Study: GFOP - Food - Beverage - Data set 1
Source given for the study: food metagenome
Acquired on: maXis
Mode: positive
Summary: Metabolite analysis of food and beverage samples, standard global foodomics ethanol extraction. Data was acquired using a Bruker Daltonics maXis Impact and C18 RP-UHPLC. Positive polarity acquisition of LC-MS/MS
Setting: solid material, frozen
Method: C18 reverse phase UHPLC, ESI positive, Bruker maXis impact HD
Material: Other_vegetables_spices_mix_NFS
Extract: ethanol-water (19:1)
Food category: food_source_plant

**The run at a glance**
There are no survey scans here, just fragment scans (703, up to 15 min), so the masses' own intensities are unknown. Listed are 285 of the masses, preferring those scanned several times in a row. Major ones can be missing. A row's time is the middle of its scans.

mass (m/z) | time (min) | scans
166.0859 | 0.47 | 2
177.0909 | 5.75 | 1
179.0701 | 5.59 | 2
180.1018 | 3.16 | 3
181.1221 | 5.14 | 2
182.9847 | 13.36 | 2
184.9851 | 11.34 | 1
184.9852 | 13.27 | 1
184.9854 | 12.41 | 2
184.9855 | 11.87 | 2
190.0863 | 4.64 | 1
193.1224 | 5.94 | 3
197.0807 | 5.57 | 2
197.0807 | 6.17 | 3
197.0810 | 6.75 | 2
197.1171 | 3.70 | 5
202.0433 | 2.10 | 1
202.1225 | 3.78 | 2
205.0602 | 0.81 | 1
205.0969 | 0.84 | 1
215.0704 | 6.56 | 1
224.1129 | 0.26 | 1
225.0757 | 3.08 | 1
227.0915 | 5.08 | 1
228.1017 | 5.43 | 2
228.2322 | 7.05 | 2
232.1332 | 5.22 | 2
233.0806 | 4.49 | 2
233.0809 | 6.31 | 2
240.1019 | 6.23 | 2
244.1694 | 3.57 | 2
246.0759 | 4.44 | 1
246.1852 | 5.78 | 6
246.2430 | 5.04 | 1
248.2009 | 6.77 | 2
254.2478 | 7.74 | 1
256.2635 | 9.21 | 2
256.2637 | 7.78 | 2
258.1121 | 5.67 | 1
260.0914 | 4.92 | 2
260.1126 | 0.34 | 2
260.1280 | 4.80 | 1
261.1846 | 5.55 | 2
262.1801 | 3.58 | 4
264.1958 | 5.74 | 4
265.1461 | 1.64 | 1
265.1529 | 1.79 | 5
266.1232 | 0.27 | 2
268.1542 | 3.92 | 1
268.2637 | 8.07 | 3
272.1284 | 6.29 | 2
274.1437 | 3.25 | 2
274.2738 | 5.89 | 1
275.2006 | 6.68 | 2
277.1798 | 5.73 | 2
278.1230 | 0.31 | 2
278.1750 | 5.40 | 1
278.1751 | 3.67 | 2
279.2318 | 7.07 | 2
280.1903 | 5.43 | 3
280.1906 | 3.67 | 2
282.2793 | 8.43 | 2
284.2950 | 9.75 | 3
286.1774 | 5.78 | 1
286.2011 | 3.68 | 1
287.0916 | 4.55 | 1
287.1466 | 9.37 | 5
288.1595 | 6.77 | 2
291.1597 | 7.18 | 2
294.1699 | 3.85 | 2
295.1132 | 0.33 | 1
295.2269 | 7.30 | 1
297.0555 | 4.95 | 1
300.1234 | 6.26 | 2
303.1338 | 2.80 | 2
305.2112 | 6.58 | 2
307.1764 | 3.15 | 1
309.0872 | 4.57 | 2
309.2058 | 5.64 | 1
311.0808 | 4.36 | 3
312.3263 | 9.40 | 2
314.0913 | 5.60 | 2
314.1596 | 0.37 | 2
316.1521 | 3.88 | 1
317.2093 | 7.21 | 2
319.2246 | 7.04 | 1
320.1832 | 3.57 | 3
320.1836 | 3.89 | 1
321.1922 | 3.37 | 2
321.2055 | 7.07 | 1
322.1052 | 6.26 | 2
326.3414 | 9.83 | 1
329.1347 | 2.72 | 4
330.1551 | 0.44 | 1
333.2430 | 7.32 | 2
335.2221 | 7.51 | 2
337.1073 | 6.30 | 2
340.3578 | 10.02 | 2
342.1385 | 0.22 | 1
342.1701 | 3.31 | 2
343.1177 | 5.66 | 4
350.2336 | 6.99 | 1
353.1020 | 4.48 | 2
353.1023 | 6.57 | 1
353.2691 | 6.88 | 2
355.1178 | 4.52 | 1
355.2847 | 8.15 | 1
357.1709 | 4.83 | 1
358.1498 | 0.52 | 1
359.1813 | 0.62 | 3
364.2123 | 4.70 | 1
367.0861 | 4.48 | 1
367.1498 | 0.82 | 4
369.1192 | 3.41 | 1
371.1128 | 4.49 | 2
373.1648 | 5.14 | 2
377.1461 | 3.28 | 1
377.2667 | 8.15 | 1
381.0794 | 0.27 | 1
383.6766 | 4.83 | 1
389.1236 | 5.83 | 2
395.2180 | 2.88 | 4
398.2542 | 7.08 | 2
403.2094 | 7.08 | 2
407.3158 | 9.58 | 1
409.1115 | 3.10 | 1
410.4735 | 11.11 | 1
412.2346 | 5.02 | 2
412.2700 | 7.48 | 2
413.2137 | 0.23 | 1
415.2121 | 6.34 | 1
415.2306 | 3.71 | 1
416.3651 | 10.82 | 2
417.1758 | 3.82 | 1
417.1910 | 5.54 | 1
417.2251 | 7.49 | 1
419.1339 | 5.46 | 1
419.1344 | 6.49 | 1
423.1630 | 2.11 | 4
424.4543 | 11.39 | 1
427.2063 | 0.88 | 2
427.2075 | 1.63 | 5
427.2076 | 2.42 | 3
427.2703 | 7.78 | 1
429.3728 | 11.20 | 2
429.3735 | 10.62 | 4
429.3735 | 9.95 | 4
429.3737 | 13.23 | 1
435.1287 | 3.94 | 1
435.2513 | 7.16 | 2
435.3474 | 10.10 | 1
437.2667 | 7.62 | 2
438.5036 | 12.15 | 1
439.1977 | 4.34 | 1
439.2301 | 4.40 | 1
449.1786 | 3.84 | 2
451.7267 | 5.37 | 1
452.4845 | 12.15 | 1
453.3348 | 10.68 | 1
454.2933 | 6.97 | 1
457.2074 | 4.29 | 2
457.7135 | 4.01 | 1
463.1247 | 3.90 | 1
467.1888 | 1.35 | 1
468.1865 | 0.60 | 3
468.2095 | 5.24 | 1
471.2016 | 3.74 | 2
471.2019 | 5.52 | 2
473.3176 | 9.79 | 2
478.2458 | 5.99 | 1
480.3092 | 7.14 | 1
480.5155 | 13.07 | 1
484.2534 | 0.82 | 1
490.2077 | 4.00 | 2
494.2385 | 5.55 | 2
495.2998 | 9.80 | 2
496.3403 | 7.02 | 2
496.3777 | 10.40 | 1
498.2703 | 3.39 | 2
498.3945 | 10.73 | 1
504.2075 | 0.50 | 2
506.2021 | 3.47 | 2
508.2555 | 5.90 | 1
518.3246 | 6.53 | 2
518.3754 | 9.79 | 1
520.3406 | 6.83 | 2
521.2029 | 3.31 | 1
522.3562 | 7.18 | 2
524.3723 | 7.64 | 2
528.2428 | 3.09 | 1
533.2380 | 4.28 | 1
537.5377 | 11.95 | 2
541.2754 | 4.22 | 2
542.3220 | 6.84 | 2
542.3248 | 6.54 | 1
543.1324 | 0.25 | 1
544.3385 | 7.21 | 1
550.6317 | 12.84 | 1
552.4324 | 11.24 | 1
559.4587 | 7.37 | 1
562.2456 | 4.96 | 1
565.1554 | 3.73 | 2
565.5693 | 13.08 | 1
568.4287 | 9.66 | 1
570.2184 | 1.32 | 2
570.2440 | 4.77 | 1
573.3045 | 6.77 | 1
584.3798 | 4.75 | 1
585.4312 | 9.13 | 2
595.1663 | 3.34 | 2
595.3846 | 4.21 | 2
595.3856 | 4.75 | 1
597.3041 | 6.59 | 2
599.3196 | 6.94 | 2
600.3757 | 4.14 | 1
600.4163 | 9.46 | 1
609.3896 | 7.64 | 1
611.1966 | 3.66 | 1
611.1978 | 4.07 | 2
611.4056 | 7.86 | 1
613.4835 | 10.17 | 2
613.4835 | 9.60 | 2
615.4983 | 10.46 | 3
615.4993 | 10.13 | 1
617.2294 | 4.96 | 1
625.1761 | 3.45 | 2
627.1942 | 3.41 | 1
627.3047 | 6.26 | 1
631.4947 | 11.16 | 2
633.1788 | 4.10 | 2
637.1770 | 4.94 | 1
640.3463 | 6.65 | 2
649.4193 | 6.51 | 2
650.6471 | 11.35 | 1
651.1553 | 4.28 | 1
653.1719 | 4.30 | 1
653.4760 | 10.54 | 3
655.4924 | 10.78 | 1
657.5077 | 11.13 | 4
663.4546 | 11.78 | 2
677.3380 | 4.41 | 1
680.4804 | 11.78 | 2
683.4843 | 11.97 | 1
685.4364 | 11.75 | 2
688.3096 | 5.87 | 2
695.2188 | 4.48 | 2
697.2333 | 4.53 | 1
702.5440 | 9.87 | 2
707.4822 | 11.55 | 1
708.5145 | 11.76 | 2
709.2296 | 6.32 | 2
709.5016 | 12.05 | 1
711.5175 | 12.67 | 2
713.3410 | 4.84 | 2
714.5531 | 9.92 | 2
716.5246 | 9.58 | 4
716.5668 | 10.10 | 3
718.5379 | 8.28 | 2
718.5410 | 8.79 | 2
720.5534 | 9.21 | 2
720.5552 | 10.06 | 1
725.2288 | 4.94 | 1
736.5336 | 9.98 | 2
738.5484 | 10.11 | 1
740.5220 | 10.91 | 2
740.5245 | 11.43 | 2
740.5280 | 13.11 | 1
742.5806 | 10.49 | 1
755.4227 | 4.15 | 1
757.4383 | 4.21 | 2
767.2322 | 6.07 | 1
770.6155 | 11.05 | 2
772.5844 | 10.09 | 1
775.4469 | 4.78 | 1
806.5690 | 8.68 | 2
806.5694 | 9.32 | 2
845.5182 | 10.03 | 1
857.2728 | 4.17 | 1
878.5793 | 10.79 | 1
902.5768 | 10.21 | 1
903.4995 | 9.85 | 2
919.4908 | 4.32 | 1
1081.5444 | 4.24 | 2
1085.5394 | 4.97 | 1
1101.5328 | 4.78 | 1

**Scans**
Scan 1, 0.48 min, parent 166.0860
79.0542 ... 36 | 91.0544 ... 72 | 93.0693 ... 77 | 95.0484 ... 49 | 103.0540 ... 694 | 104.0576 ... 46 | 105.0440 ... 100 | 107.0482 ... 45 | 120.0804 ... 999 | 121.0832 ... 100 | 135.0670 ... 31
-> Fragment formulas: 120.0804 C8H10N+, 107.0482 C7H7O+, 103.0540 C8H7+, 95.0484 C6H7O+, 93.0693 C7H9+, 91.0544 C7H7+. [M+H]+, C9H11NO2, NC(Cc1ccccc1)C(=O)O, Phenylalanine [level 2] Isomers are not excluded.

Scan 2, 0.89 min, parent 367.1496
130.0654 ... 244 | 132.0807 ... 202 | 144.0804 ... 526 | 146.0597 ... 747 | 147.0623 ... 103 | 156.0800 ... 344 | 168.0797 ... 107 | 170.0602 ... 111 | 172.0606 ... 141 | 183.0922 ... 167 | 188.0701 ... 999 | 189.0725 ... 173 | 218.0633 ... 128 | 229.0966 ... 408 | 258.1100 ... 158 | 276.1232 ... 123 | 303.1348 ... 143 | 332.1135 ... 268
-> C17H22N2O7, [M+H]+: 1-beta-D-Glucopyranosyl-L-tryptophan or an isomer (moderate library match). NC(Cc1cn(C2OC(CO)C(O)C(O)C2O)c2ccccc12)C(=O)O

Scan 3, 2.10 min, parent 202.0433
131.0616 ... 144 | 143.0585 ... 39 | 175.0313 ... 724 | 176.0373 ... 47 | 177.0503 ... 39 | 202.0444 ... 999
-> Neutral losses: HCN to 175.0313. [M+H]+ of C10H7N3S; best candidate, uncertain: Thiabendazole, c1ccc2[nH]c(-c3cscn3)nc2c1. This spectrum alone may not be enough to confirm it. (p = 0.56).
Ranked candidates: Thiabendazole, c1ccc2[nH]c(-c3cscn3)nc2c1 as [M+H]+ (56%) | 4-(3H-benzimidazol-1-ium-1-yl)-1,3-thiazole, c1ccc2c(c1)[nH]c[n+]2-c1cscn1 as [M+H]+ (5%) | other (39%)

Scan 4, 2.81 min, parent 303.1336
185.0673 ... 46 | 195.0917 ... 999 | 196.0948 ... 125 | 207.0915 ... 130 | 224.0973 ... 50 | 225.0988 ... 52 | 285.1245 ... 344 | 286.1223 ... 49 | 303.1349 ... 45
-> [M+H]+ of C16H18N2O4; best candidate, uncertain: Aspergillspin B, OCC(O)C(O)CC(O)c1nccc2c1[nH]c1ccccc12. (p = 0.63).
Ranked candidates for C16H18N2O4 [M+H]+: Aspergillspin B, OCC(O)C(O)CC(O)c1nccc2c1[nH]c1ccccc12 (63%) | other (37%)

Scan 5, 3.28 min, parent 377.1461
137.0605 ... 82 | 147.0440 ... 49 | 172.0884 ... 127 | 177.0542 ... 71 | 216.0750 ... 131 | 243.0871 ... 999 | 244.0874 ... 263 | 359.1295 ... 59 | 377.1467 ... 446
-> Riboflavin, Cc1cc2nc3c(=O)[nH]c(=O)nc-3n(CC(O)C(O)C(O)CO)c2cc1C; C17H20N4O6, [M+H]+. No standard was run. (p = 0.94). Likely class: Pteridines and derivatives.
Ranked candidates for C17H20N4O6 [M+H]+: Riboflavin, Cc1cc2nc3c(=O)[nH]c(=O)nc-3n(CC(O)C(O)C(O)CO)c2cc1C (94%) | other (6%)

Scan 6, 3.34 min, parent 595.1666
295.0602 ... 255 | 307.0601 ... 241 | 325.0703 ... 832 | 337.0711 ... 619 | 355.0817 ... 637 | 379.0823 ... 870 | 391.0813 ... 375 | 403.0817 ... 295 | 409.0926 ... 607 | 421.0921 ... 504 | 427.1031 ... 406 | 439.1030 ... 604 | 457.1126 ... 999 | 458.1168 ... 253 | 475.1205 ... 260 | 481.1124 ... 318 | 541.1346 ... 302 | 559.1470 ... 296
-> Assigned product ions: 457.1126 C23H21O10+, 355.0817 C19H15O7+, 325.0703 C18H13O6+. Level 2: Vicenin 2 | C27H30O15 | [M+H]+ | O=c1cc(-c2ccc(O)cc2)oc2c(C3OC(CO)C(O)C(O)C3O)c(O)c(C3OC(CO)C(O)C(O)C3O)c(O)c12 Alternative with the same formula: 5,7-dihydroxy-3-(4-hydroxyphenyl)-6,8-bis[3,4,5-trihydroxy-6-(hydroxymethyl)oxan-2-yl]chromen-4-one (O=c1c(-c2ccc(O)cc2)coc2c(C3OC(CO)C(O)C(O)C3O)c(O)c(C3OC(CO)C(O)C(O)C3O)c(O)c12).

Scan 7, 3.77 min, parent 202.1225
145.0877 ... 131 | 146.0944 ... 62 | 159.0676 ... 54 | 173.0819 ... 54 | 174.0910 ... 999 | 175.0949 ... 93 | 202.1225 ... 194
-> Neutral losses: C2H4 to 174.0910. [M+H]+ of C13H15NO; best candidate, uncertain: 6-ethoxy-2,4-dimethylquinoline, CCOc1ccc2nc(C)cc(C)c2c1. (p = 0.68).
Ranked candidates for C13H15NO [M+H]+: 6-ethoxy-2,4-dimethylquinoline, CCOc1ccc2nc(C)cc(C)c2c1 (68%) | other (32%)

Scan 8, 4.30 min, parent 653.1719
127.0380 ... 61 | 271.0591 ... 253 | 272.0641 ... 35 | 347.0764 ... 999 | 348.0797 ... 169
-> Peaks explained: 347.0764 C17H15O8+, 271.0591 C15H11O5+, 127.0380 C6H7O3+. Tentatively COc1cc(-c2oc3c(OC)c(O)cc(O)c3c(=O)c2OC2OC(COC(=O)CC(C)(O)CC(=O)O)C(O)C(O)C2O)ccc1O or a related isomer (C29H32O17, [M+H]+). (p = 0.52)

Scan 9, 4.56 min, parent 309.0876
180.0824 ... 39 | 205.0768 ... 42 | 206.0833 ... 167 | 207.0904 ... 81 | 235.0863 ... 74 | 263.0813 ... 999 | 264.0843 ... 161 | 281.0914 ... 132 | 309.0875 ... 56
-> Neutral losses: CO to 281.0914, CH2O2 to 263.0813. Likely Flazin, O=C(O)c1cc2c([nH]c3ccccc32)c(-c2ccc(CO)o2)n1 (C17H12N2O4, [M+H]+). (p = 0.81).
Ranked candidates for C17H12N2O4 [M+H]+: Flazin, O=C(O)c1cc2c([nH]c3ccccc32)c(-c2ccc(CO)o2)n1 (81%) | other (19%)

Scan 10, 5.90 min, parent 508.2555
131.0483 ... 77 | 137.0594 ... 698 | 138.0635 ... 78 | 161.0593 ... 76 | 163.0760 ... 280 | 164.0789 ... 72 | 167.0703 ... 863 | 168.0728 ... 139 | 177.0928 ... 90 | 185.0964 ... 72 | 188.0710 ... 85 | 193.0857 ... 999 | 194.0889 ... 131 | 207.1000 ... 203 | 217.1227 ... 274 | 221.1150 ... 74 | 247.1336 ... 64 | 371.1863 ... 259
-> [M+NH4]+ of C26H34O9; best candidate, uncertain: COc1cc(CCC(CC(CCc2cc(OC)c(O)c(OC)c2)OC(C)=O)OC(C)=O)ccc1O. (p = 0.55).
Ranked candidates for C26H34O9 [M+NH4]+: COc1cc(CCC(CC(CCc2cc(OC)c(O)c(OC)c2)OC(C)=O)OC(C)=O)ccc1O (55%) | other (45%)

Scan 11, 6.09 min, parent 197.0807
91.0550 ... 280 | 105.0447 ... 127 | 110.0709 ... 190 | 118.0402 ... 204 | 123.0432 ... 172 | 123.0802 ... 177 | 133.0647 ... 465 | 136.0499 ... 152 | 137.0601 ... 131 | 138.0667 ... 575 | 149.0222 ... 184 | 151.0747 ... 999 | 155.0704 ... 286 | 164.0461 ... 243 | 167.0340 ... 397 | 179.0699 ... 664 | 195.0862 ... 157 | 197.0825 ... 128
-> Neutral losses: H2O (water) to 179.0699. [M+H]+ of C10H12O4. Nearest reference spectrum Xanthoxylin, COc1cc(O)c(C(C)=O)c(OC)c1; the fit is partial, so an isomer is as likely.

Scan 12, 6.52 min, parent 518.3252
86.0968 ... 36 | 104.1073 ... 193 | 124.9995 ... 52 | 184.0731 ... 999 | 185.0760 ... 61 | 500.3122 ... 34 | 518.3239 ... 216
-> Fragment formulas: 184.0731 C5H15NO4P+, 104.1073 C5H14NO+. [M+H]+ of LPC 18:3, C26H48NO7P (rule-based lipid annotation).

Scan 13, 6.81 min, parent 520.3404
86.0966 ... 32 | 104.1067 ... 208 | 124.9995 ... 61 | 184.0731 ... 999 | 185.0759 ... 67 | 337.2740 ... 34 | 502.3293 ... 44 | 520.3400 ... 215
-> Fragments are those of a lysophosphatidylcholine. Mass fits LPC 18:2, C26H50NO7P, as [M+H]+.

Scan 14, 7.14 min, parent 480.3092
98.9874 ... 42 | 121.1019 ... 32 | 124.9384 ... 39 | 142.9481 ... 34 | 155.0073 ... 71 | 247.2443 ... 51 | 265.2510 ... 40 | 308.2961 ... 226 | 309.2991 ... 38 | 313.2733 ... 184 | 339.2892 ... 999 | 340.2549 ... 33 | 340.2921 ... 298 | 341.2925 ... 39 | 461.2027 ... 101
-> [M+H]+ of LPE 18:1, C23H46NO7P (rule-based lipid annotation).

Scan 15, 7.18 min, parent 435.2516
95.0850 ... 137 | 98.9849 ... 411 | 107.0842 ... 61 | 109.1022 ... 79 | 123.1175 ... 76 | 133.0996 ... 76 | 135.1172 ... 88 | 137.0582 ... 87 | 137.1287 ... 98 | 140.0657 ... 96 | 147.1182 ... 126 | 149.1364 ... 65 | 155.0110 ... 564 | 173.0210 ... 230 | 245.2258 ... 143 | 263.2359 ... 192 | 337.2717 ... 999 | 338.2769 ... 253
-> Tentatively the lipid LPA 18:2 (C21H39O7P, [M+H]+). A better scan would help confirm this. (p = 0.69)

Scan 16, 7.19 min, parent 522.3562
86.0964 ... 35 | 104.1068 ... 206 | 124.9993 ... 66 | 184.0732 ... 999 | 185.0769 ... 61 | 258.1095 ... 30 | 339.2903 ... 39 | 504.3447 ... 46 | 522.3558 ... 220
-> lysophosphatidylcholine; LPC 18:1; C26H52NO7P; [M+H]+. Double-bond position and branching are not determined.

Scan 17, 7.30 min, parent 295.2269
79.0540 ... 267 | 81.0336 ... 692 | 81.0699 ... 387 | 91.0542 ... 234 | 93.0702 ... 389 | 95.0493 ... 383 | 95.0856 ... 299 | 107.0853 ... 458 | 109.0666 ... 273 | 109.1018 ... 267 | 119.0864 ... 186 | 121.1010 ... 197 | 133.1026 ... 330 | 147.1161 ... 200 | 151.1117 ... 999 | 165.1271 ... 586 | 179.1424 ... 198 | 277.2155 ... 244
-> Neutral losses: H2O to 277.2155. Peaks explained: 165.1271 C11H17O+, 151.1117 C10H15O+, 107.0853 C8H11+, 81.0336 C5H5O+. Tentatively the lipid FA 18:3;O (C18H30O3, [M+H]+). (p = 0.70)

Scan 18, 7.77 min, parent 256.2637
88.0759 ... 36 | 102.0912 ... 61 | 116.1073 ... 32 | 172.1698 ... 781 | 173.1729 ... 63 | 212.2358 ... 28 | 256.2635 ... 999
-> [M+H]+ of C16H33NO; best candidate, uncertain: N-hexyldecanamide, CCCCCCCCCC(=O)NCCCCCC. (p = 0.70).
Ranked candidates for C16H33NO [M+H]+: N-hexyldecanamide, CCCCCCCCCC(=O)NCCCCCC (70%) | other (30%)

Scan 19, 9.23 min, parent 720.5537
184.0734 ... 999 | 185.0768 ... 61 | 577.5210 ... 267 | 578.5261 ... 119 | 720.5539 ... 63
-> Assigned ions: 577.5210 C37H69O4+, 184.0734 C5H15NO4P+. Lipid: PC 31:0 (C39H78NO8P, [M+H]+).

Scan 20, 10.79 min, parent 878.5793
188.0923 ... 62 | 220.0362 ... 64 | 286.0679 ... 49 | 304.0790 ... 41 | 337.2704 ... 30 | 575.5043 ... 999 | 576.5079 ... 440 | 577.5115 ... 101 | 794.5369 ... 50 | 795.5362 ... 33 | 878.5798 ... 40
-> Assigned ions: 575.5043 C37H67O4+, 304.0790 C8H19NO9P+, 286.0679 C8H17NO8P+, 220.0362 C7H11NO5P+, 188.0923 C8H14NO4+. Tentatively CCCCCC=CCC=CCCCCCCCC(=O)OC(COC(=O)CCCCCCCCCCCCCCC)COP(=O)(O)OCCNCC1(O)OCC(O)C(O)C1O or a related isomer (C45H84NO13P, [M+H]+). (p = 0.60)

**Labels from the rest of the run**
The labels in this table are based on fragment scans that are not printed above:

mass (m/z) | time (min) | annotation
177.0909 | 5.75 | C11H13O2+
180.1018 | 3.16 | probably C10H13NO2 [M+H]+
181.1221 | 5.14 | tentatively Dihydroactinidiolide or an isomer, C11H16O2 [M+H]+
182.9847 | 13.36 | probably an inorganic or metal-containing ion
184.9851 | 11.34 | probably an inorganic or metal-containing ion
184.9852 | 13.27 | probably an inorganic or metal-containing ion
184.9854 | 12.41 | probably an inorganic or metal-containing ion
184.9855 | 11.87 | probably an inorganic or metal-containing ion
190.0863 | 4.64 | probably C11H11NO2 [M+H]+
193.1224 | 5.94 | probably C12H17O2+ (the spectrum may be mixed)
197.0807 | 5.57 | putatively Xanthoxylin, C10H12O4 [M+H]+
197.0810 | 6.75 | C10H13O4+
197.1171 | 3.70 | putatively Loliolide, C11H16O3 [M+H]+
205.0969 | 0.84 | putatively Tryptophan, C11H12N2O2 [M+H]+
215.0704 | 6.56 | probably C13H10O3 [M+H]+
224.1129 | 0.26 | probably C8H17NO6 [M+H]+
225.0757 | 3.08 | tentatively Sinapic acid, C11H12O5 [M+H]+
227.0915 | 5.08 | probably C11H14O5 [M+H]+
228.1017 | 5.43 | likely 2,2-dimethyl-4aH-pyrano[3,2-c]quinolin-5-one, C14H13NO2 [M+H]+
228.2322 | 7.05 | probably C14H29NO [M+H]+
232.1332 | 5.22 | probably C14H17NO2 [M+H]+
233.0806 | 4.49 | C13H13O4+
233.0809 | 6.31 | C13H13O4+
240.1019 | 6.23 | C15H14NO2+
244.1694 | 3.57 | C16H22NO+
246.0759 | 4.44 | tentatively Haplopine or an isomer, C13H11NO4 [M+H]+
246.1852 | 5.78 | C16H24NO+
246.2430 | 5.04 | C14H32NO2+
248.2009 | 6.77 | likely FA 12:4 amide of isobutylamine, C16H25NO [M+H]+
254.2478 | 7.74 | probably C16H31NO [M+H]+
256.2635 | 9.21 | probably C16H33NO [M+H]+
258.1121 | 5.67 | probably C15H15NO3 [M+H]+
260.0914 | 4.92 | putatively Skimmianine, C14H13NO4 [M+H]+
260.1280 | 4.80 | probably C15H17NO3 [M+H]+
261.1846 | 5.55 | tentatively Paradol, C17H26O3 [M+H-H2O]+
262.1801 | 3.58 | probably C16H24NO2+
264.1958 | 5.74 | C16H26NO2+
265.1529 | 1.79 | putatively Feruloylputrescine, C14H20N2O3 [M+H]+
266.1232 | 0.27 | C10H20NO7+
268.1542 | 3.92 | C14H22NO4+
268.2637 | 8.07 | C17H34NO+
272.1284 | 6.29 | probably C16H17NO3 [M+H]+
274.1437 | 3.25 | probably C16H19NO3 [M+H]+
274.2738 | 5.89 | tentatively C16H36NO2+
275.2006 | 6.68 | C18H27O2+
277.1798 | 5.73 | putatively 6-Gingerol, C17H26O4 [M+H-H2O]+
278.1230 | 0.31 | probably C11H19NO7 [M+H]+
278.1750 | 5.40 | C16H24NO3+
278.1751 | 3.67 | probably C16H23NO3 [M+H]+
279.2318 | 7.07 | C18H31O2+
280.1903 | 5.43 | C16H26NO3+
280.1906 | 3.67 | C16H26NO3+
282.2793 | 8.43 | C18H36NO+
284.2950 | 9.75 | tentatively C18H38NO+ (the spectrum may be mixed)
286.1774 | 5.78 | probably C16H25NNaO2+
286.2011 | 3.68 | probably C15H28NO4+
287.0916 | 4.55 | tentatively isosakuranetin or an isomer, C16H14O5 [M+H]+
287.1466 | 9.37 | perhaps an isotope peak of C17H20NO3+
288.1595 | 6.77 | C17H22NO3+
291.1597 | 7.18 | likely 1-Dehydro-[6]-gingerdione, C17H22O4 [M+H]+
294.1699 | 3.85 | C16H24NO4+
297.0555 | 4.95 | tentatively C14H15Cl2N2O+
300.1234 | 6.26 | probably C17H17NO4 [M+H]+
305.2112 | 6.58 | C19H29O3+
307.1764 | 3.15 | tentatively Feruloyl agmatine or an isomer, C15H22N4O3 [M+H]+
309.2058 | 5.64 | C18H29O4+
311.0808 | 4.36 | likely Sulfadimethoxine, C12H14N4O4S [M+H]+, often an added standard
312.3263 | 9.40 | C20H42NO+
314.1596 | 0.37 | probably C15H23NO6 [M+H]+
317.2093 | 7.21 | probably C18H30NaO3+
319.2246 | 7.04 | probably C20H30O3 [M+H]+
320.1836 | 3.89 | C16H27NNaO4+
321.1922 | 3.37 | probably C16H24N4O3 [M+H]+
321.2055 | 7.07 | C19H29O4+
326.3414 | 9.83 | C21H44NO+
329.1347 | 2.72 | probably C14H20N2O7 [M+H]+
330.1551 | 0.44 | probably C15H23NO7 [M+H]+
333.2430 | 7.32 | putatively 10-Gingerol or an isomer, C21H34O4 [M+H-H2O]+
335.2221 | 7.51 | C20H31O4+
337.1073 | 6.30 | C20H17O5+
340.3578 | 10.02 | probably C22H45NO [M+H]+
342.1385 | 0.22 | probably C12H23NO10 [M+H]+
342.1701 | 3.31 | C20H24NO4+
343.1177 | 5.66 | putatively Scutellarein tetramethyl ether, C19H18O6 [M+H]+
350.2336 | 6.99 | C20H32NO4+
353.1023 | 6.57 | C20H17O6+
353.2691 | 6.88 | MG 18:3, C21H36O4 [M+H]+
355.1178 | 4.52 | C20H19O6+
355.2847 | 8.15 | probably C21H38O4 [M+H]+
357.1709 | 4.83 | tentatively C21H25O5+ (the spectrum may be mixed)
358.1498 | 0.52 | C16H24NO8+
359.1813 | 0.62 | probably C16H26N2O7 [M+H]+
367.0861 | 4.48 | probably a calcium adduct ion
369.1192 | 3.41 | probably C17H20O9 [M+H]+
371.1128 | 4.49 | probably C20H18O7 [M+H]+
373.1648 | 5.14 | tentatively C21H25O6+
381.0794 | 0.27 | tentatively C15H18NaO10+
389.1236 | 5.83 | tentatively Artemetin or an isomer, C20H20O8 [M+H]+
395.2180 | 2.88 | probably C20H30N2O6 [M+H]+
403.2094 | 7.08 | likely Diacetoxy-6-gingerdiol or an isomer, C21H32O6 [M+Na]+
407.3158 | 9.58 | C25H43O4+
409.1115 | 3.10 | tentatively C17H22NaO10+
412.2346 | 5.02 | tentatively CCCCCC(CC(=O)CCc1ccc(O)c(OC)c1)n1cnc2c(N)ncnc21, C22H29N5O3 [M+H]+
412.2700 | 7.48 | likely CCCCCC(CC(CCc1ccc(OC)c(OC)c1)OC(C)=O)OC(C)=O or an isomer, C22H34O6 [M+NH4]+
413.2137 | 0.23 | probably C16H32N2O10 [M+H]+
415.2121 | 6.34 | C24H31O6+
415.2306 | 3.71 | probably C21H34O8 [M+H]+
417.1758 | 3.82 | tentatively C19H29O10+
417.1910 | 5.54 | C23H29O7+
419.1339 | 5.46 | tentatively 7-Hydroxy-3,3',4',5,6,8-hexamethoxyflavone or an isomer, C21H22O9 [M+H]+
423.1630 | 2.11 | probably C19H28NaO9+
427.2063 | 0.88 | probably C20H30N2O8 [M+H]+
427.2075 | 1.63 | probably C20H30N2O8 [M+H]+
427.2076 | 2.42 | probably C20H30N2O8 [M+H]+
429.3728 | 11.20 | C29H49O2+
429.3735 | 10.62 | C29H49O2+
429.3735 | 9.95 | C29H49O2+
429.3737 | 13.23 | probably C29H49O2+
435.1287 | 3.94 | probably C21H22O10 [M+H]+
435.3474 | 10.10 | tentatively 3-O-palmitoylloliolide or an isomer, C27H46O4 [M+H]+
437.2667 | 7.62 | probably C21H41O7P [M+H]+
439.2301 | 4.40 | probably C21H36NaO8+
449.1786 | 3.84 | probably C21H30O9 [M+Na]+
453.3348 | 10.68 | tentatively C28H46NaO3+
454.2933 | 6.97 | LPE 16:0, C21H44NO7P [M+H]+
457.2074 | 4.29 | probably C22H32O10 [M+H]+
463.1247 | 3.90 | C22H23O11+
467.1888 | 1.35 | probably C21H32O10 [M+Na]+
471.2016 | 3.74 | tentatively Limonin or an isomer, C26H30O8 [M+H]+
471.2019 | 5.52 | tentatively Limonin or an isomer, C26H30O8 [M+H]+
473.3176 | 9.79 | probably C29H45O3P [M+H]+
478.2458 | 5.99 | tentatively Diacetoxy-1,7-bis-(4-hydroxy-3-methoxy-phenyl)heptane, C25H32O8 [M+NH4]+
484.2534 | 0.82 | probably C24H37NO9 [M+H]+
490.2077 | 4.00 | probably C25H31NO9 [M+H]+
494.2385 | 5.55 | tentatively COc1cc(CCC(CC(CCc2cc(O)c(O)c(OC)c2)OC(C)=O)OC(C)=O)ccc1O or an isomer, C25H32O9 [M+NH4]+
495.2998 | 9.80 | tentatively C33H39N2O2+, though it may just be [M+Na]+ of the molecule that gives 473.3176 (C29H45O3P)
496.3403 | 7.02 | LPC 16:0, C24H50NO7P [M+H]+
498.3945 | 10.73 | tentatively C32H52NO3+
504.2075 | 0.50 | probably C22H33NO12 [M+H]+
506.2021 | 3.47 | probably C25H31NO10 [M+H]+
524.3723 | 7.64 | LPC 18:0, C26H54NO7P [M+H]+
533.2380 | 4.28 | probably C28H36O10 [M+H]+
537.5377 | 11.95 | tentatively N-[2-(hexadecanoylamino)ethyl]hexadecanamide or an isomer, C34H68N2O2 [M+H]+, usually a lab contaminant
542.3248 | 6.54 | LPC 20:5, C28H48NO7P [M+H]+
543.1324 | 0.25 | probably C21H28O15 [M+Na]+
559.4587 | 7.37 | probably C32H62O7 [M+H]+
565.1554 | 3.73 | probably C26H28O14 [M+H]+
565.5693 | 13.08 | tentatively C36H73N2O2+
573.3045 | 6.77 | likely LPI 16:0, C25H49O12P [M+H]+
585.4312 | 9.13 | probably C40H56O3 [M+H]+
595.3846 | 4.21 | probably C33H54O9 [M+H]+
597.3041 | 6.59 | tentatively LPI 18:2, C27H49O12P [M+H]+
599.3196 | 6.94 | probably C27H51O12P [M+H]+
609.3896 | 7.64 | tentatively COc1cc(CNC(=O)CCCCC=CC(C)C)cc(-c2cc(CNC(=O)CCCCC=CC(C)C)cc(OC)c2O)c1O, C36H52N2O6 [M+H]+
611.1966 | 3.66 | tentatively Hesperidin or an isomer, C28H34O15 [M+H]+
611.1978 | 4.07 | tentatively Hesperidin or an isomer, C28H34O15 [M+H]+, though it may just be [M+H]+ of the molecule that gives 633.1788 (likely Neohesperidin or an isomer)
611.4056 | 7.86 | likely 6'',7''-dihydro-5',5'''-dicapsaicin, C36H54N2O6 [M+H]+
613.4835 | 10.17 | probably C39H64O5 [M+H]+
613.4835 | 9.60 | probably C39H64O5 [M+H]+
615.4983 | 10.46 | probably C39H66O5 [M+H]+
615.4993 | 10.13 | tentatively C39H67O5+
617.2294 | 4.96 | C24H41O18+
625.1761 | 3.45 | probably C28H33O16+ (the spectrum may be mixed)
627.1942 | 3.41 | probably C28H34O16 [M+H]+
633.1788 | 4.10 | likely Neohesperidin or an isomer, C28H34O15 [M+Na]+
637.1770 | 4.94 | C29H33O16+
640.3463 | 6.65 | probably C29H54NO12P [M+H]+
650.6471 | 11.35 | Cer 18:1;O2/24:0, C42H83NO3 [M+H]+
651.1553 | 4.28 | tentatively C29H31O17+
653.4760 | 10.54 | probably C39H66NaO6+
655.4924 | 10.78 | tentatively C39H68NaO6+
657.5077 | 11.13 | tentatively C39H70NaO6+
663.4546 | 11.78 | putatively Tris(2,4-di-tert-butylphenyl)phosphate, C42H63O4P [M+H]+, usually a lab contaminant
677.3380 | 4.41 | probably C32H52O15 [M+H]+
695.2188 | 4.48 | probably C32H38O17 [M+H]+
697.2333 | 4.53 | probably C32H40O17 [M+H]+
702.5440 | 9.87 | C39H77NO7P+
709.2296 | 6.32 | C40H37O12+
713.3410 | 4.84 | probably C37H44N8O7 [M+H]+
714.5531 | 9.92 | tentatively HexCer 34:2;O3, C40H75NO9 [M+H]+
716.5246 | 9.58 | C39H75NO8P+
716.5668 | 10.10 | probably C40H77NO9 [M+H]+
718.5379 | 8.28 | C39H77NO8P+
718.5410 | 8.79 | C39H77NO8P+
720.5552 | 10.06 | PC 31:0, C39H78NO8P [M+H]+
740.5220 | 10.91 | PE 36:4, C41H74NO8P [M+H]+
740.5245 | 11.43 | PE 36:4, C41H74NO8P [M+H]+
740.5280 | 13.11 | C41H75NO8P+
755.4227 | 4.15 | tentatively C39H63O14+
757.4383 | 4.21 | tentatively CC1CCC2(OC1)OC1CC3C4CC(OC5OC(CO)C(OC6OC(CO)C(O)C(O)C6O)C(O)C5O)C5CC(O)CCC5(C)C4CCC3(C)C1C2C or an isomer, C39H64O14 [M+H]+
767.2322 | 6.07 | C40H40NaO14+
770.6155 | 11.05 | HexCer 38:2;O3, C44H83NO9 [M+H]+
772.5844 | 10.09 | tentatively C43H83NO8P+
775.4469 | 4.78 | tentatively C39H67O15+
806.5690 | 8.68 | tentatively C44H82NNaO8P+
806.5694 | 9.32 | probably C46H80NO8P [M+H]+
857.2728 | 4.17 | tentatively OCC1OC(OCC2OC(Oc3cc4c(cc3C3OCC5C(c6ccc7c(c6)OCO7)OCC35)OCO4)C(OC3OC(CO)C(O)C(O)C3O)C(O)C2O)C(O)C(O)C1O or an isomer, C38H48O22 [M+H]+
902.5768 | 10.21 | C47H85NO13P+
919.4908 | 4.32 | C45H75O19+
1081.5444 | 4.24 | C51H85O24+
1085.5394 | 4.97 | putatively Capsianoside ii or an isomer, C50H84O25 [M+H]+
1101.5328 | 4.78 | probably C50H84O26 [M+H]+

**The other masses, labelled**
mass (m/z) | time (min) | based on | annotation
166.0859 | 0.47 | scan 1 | putatively Phenylalanine, C9H11NO2 [M+H]+
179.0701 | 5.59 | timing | probably [M+H-H2O]+ of the molecule that gives 197.0807 (putatively Xanthoxylin)
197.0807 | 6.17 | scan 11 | tentatively Xanthoxylin or an isomer, C10H12O4 [M+H]+
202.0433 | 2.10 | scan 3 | tentatively Thiabendazole, C10H7N3S [M+H]+
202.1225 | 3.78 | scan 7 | tentatively 6-ethoxy-2,4-dimethylquinoline, C13H15NO [M+H]+
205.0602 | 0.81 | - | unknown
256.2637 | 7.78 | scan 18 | tentatively N-hexyldecanamide, C16H33NO [M+H]+
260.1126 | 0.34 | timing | probably [M+H-H2O]+ of the molecule that gives 278.1230 (C11H19NO7)
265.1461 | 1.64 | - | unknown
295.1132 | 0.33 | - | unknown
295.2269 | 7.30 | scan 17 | tentatively FA 18:3;O, C18H30O3 [M+H]+
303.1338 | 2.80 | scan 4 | tentatively Aspergillspin B, C16H18N2O4 [M+H]+
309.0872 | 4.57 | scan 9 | likely Flazin, C17H12N2O4 [M+H]+
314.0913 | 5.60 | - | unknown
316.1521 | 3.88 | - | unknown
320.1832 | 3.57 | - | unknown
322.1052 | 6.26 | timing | probably [M+Na]+ of the molecule that gives 300.1234 (C17H17NO4)
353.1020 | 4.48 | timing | probably [M+H-H2O]+ of the molecule that gives 371.1128 (C20H18O7)
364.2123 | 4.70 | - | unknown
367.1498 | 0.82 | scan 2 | tentatively 1-beta-D-Glucopyranosyl-L-tryptophan or an isomer, C17H22N2O7 [M+H]+
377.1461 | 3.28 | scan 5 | Riboflavin, C17H20N4O6 [M+H]+
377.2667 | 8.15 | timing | probably [M+Na]+ of the molecule that gives 355.2847 (C21H38O4)
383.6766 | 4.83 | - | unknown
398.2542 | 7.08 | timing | probably [M+NH4]+ of the molecule that gives 403.2094 (likely Diacetoxy-6-gingerdiol or an isomer)
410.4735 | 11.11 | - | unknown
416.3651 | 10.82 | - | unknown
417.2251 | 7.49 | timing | probably [M+Na]+ of the molecule that gives 412.2700 (likely CCCCCC(CC(CCc1ccc(OC)c(OC)c1)OC(C)=O)OC(C)=O or an isomer)
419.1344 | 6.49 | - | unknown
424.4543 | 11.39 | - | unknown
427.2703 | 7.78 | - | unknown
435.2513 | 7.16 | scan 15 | tentatively LPA 18:2, C21H39O7P [M+H]+
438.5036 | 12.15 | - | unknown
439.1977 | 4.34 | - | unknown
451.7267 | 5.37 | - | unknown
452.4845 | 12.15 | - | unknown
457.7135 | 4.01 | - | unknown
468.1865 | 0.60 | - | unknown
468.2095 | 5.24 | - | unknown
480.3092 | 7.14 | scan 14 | LPE 18:1, C23H46NO7P [M+H]+
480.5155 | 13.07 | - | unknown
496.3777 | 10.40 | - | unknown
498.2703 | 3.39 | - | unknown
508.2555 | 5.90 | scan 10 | tentatively COc1cc(CCC(CC(CCc2cc(OC)c(O)c(OC)c2)OC(C)=O)OC(C)=O)ccc1O, C26H34O9 [M+NH4]+
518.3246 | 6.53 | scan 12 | LPC 18:3, C26H48NO7P [M+H]+
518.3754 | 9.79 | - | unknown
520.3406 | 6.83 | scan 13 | LPC 18:2, C26H50NO7P [M+H]+
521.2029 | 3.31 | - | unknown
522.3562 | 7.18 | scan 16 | LPC 18:1, C26H52NO7P [M+H]+
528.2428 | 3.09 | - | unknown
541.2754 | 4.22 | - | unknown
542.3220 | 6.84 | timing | probably [M+Na]+ of the molecule that gives 520.3406 (LPC 18:2)
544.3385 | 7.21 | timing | probably [M+Na]+ of the molecule that gives 522.3562 (LPC 18:1)
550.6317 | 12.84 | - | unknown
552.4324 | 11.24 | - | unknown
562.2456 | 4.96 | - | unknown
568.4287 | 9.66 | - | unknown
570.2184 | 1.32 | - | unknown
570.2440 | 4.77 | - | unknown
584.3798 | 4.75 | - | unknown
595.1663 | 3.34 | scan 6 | putatively Vicenin 2 or an isomer, C27H30O15 [M+H]+
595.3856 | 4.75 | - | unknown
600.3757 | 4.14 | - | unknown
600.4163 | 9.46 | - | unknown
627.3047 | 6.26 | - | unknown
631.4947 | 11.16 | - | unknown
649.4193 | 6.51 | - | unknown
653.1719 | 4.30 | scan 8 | tentatively COc1cc(-c2oc3c(OC)c(O)cc(O)c3c(=O)c2OC2OC(COC(=O)CC(C)(O)CC(=O)O)C(O)C(O)C2O)ccc1O or an isomer, C29H32O17 [M+H]+
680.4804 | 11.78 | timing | probably [M+NH4]+ of the molecule that gives 663.4546 (putatively Tris(2,4-di-tert-butylphenyl)phosphate), usually a lab contaminant
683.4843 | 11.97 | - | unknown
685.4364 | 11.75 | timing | probably [M+Na]+ of the molecule that gives 663.4546 (putatively Tris(2,4-di-tert-butylphenyl)phosphate), usually a lab contaminant
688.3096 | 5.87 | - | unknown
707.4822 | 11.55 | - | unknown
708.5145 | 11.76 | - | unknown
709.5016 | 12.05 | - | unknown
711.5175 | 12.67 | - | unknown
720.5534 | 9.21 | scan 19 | PC 31:0, C39H78NO8P [M+H]+
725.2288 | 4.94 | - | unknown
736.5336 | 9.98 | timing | probably [M+Na]+ of the molecule that gives 714.5531 (tentatively HexCer 34:2;O3)
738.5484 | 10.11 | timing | probably [M+Na]+ of the molecule that gives 716.5668 (C40H77NO9)
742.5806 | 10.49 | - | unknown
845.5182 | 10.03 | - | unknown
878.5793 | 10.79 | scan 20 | tentatively CCCCCC=CCC=CCCCCCCCC(=O)OC(COC(=O)CCCCCCCCCCCCCCC)COP(=O)(O)OCCNCC1(O)OCC(O)C(O)C1O or an isomer, C45H84NO13P [M+H]+
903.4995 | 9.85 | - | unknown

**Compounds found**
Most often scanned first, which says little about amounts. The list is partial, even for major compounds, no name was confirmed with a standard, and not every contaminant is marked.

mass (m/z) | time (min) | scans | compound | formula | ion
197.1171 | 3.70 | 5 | putatively Loliolide | C11H16O3 | [M+H]+
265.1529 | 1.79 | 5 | putatively Feruloylputrescine | C14H20N2O3 | [M+H]+
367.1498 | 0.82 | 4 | tentatively 1-beta-D-Glucopyranosyl-L-tryptophan or an isomer | C17H22N2O7 | [M+H]+
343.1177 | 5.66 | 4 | putatively Scutellarein tetramethyl ether | C19H18O6 | [M+H]+
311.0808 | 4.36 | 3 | likely Sulfadimethoxine, often an added standard | C12H14N4O4S | [M+H]+
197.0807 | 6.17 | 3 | tentatively Xanthoxylin or an isomer | C10H12O4 | [M+H]+
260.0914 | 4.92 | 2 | putatively Skimmianine | C14H13NO4 | [M+H]+
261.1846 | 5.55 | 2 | tentatively Paradol | C17H26O3 | [M+H-H2O]+
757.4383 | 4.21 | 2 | tentatively CC1CCC2(OC1)OC1CC3C4CC(OC5OC(CO)C(OC6OC(CO)C(O)C(O)C6O)C(O)C5O)C5CC(O)CCC5(C)C4CCC3(C)C1C2C or an isomer | C39H64O14 | [M+H]+
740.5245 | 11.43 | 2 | PE 36:4 | C41H74NO8P | [M+H]+
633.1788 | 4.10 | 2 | likely Neohesperidin or an isomer | C28H34O15 | [M+Na]+
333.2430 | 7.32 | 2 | putatively 10-Gingerol or an isomer | C21H34O4 | [M+H-H2O]+
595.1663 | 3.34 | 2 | putatively Vicenin 2 or an isomer | C27H30O15 | [M+H]+
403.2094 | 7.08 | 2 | likely Diacetoxy-6-gingerdiol or an isomer | C21H32O6 | [M+Na]+
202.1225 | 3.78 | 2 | tentatively 6-ethoxy-2,4-dimethylquinoline | C13H15NO | [M+H]+
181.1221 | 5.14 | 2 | tentatively Dihydroactinidiolide or an isomer | C11H16O2 | [M+H]+
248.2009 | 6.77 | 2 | likely FA 12:4 amide of isobutylamine | C16H25NO | [M+H]+
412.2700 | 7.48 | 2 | likely CCCCCC(CC(CCc1ccc(OC)c(OC)c1)OC(C)=O)OC(C)=O or an isomer | C22H34O6 | [M+NH4]+
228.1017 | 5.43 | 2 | likely 2,2-dimethyl-4aH-pyrano[3,2-c]quinolin-5-one | C14H13NO2 | [M+H]+
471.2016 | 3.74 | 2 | tentatively Limonin or an isomer | C26H30O8 | [M+H]+
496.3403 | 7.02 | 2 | LPC 16:0 | C24H50NO7P | [M+H]+
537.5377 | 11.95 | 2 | tentatively N-[2-(hexadecanoylamino)ethyl]hexadecanamide or an isomer, usually a lab contaminant | C34H68N2O2 | [M+H]+
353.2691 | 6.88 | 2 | MG 18:3 | C21H36O4 | [M+H]+
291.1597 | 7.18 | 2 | likely 1-Dehydro-[6]-gingerdione | C17H22O4 | [M+H]+
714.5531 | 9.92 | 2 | tentatively HexCer 34:2;O3 | C40H75NO9 | [M+H]+
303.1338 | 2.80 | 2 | tentatively Aspergillspin B | C16H18N2O4 | [M+H]+
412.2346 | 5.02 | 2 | tentatively CCCCCC(CC(=O)CCc1ccc(O)c(OC)c1)n1cnc2c(N)ncnc21 | C22H29N5O3 | [M+H]+
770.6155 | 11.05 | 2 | HexCer 38:2;O3 | C44H83NO9 | [M+H]+
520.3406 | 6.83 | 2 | LPC 18:2 | C26H50NO7P | [M+H]+
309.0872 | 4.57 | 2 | likely Flazin | C17H12N2O4 | [M+H]+
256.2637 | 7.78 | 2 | tentatively N-hexyldecanamide | C16H33NO | [M+H]+
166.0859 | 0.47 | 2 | putatively Phenylalanine | C9H11NO2 | [M+H]+
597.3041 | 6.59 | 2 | tentatively LPI 18:2 | C27H49O12P | [M+H]+
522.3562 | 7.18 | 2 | LPC 18:1 | C26H52NO7P | [M+H]+
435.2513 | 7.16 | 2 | tentatively LPA 18:2 | C21H39O7P | [M+H]+
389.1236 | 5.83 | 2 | tentatively Artemetin or an isomer | C20H20O8 | [M+H]+
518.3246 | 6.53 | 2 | LPC 18:3 | C26H48NO7P | [M+H]+
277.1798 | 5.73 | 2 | putatively 6-Gingerol | C17H26O4 | [M+H-H2O]+
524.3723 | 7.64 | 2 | LPC 18:0 | C26H54NO7P | [M+H]+
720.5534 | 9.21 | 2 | PC 31:0 | C39H78NO8P | [M+H]+
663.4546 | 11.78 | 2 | putatively Tris(2,4-di-tert-butylphenyl)phosphate, usually a lab contaminant | C42H63O4P | [M+H]+
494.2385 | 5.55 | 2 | tentatively COc1cc(CCC(CC(CCc2cc(O)c(O)c(OC)c2)OC(C)=O)OC(C)=O)ccc1O or an isomer | C25H32O9 | [M+NH4]+
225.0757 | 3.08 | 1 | tentatively Sinapic acid | C11H12O5 | [M+H]+
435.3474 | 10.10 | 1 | tentatively 3-O-palmitoylloliolide or an isomer | C27H46O4 | [M+H]+
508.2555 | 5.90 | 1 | tentatively COc1cc(CCC(CC(CCc2cc(OC)c(O)c(OC)c2)OC(C)=O)OC(C)=O)ccc1O | C26H34O9 | [M+NH4]+
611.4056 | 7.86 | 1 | likely 6'',7''-dihydro-5',5'''-dicapsaicin | C36H54N2O6 | [M+H]+
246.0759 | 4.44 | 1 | tentatively Haplopine or an isomer | C13H11NO4 | [M+H]+
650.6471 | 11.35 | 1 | Cer 18:1;O2/24:0 | C42H83NO3 | [M+H]+
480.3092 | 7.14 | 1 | LPE 18:1 | C23H46NO7P | [M+H]+
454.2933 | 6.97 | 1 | LPE 16:0 | C21H44NO7P | [M+H]+
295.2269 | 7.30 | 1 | tentatively FA 18:3;O | C18H30O3 | [M+H]+
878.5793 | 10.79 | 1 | tentatively CCCCCC=CCC=CCCCCCCCC(=O)OC(COC(=O)CCCCCCCCCCCCCCC)COP(=O)(O)OCCNCC1(O)OCC(O)C(O)C1O or an isomer | C45H84NO13P | [M+H]+
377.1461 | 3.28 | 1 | Riboflavin | C17H20N4O6 | [M+H]+
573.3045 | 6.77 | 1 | likely LPI 16:0 | C25H49O12P | [M+H]+
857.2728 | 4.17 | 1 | tentatively OCC1OC(OCC2OC(Oc3cc4c(cc3C3OCC5C(c6ccc7c(c6)OCO7)OCC35)OCO4)C(OC3OC(CO)C(O)C(O)C3O)C(O)C2O)C(O)C(O)C1O or an isomer | C38H48O22 | [M+H]+
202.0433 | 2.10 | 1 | tentatively Thiabendazole | C10H7N3S | [M+H]+
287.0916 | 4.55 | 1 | tentatively isosakuranetin or an isomer | C16H14O5 | [M+H]+
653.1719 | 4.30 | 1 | tentatively COc1cc(-c2oc3c(OC)c(O)cc(O)c3c(=O)c2OC2OC(COC(=O)CC(C)(O)CC(=O)O)C(O)C(O)C2O)ccc1O or an isomer | C29H32O17 | [M+H]+
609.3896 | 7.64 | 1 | tentatively COc1cc(CNC(=O)CCCCC=CC(C)C)cc(-c2cc(CNC(=O)CCCCC=CC(C)C)cc(OC)c2O)c1O | C36H52N2O6 | [M+H]+
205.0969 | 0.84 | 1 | putatively Tryptophan | C11H12N2O2 | [M+H]+
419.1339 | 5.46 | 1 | tentatively 7-Hydroxy-3,3',4',5,6,8-hexamethoxyflavone or an isomer | C21H22O9 | [M+H]+
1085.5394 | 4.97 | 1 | putatively Capsianoside ii or an isomer | C50H84O25 | [M+H]+
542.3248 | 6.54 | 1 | LPC 20:5 | C28H48NO7P | [M+H]+
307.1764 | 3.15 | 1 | tentatively Feruloyl agmatine or an isomer | C15H22N4O3 | [M+H]+
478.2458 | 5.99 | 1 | tentatively Diacetoxy-1,7-bis-(4-hydroxy-3-methoxy-phenyl)heptane | C25H32O8 | [M+NH4]+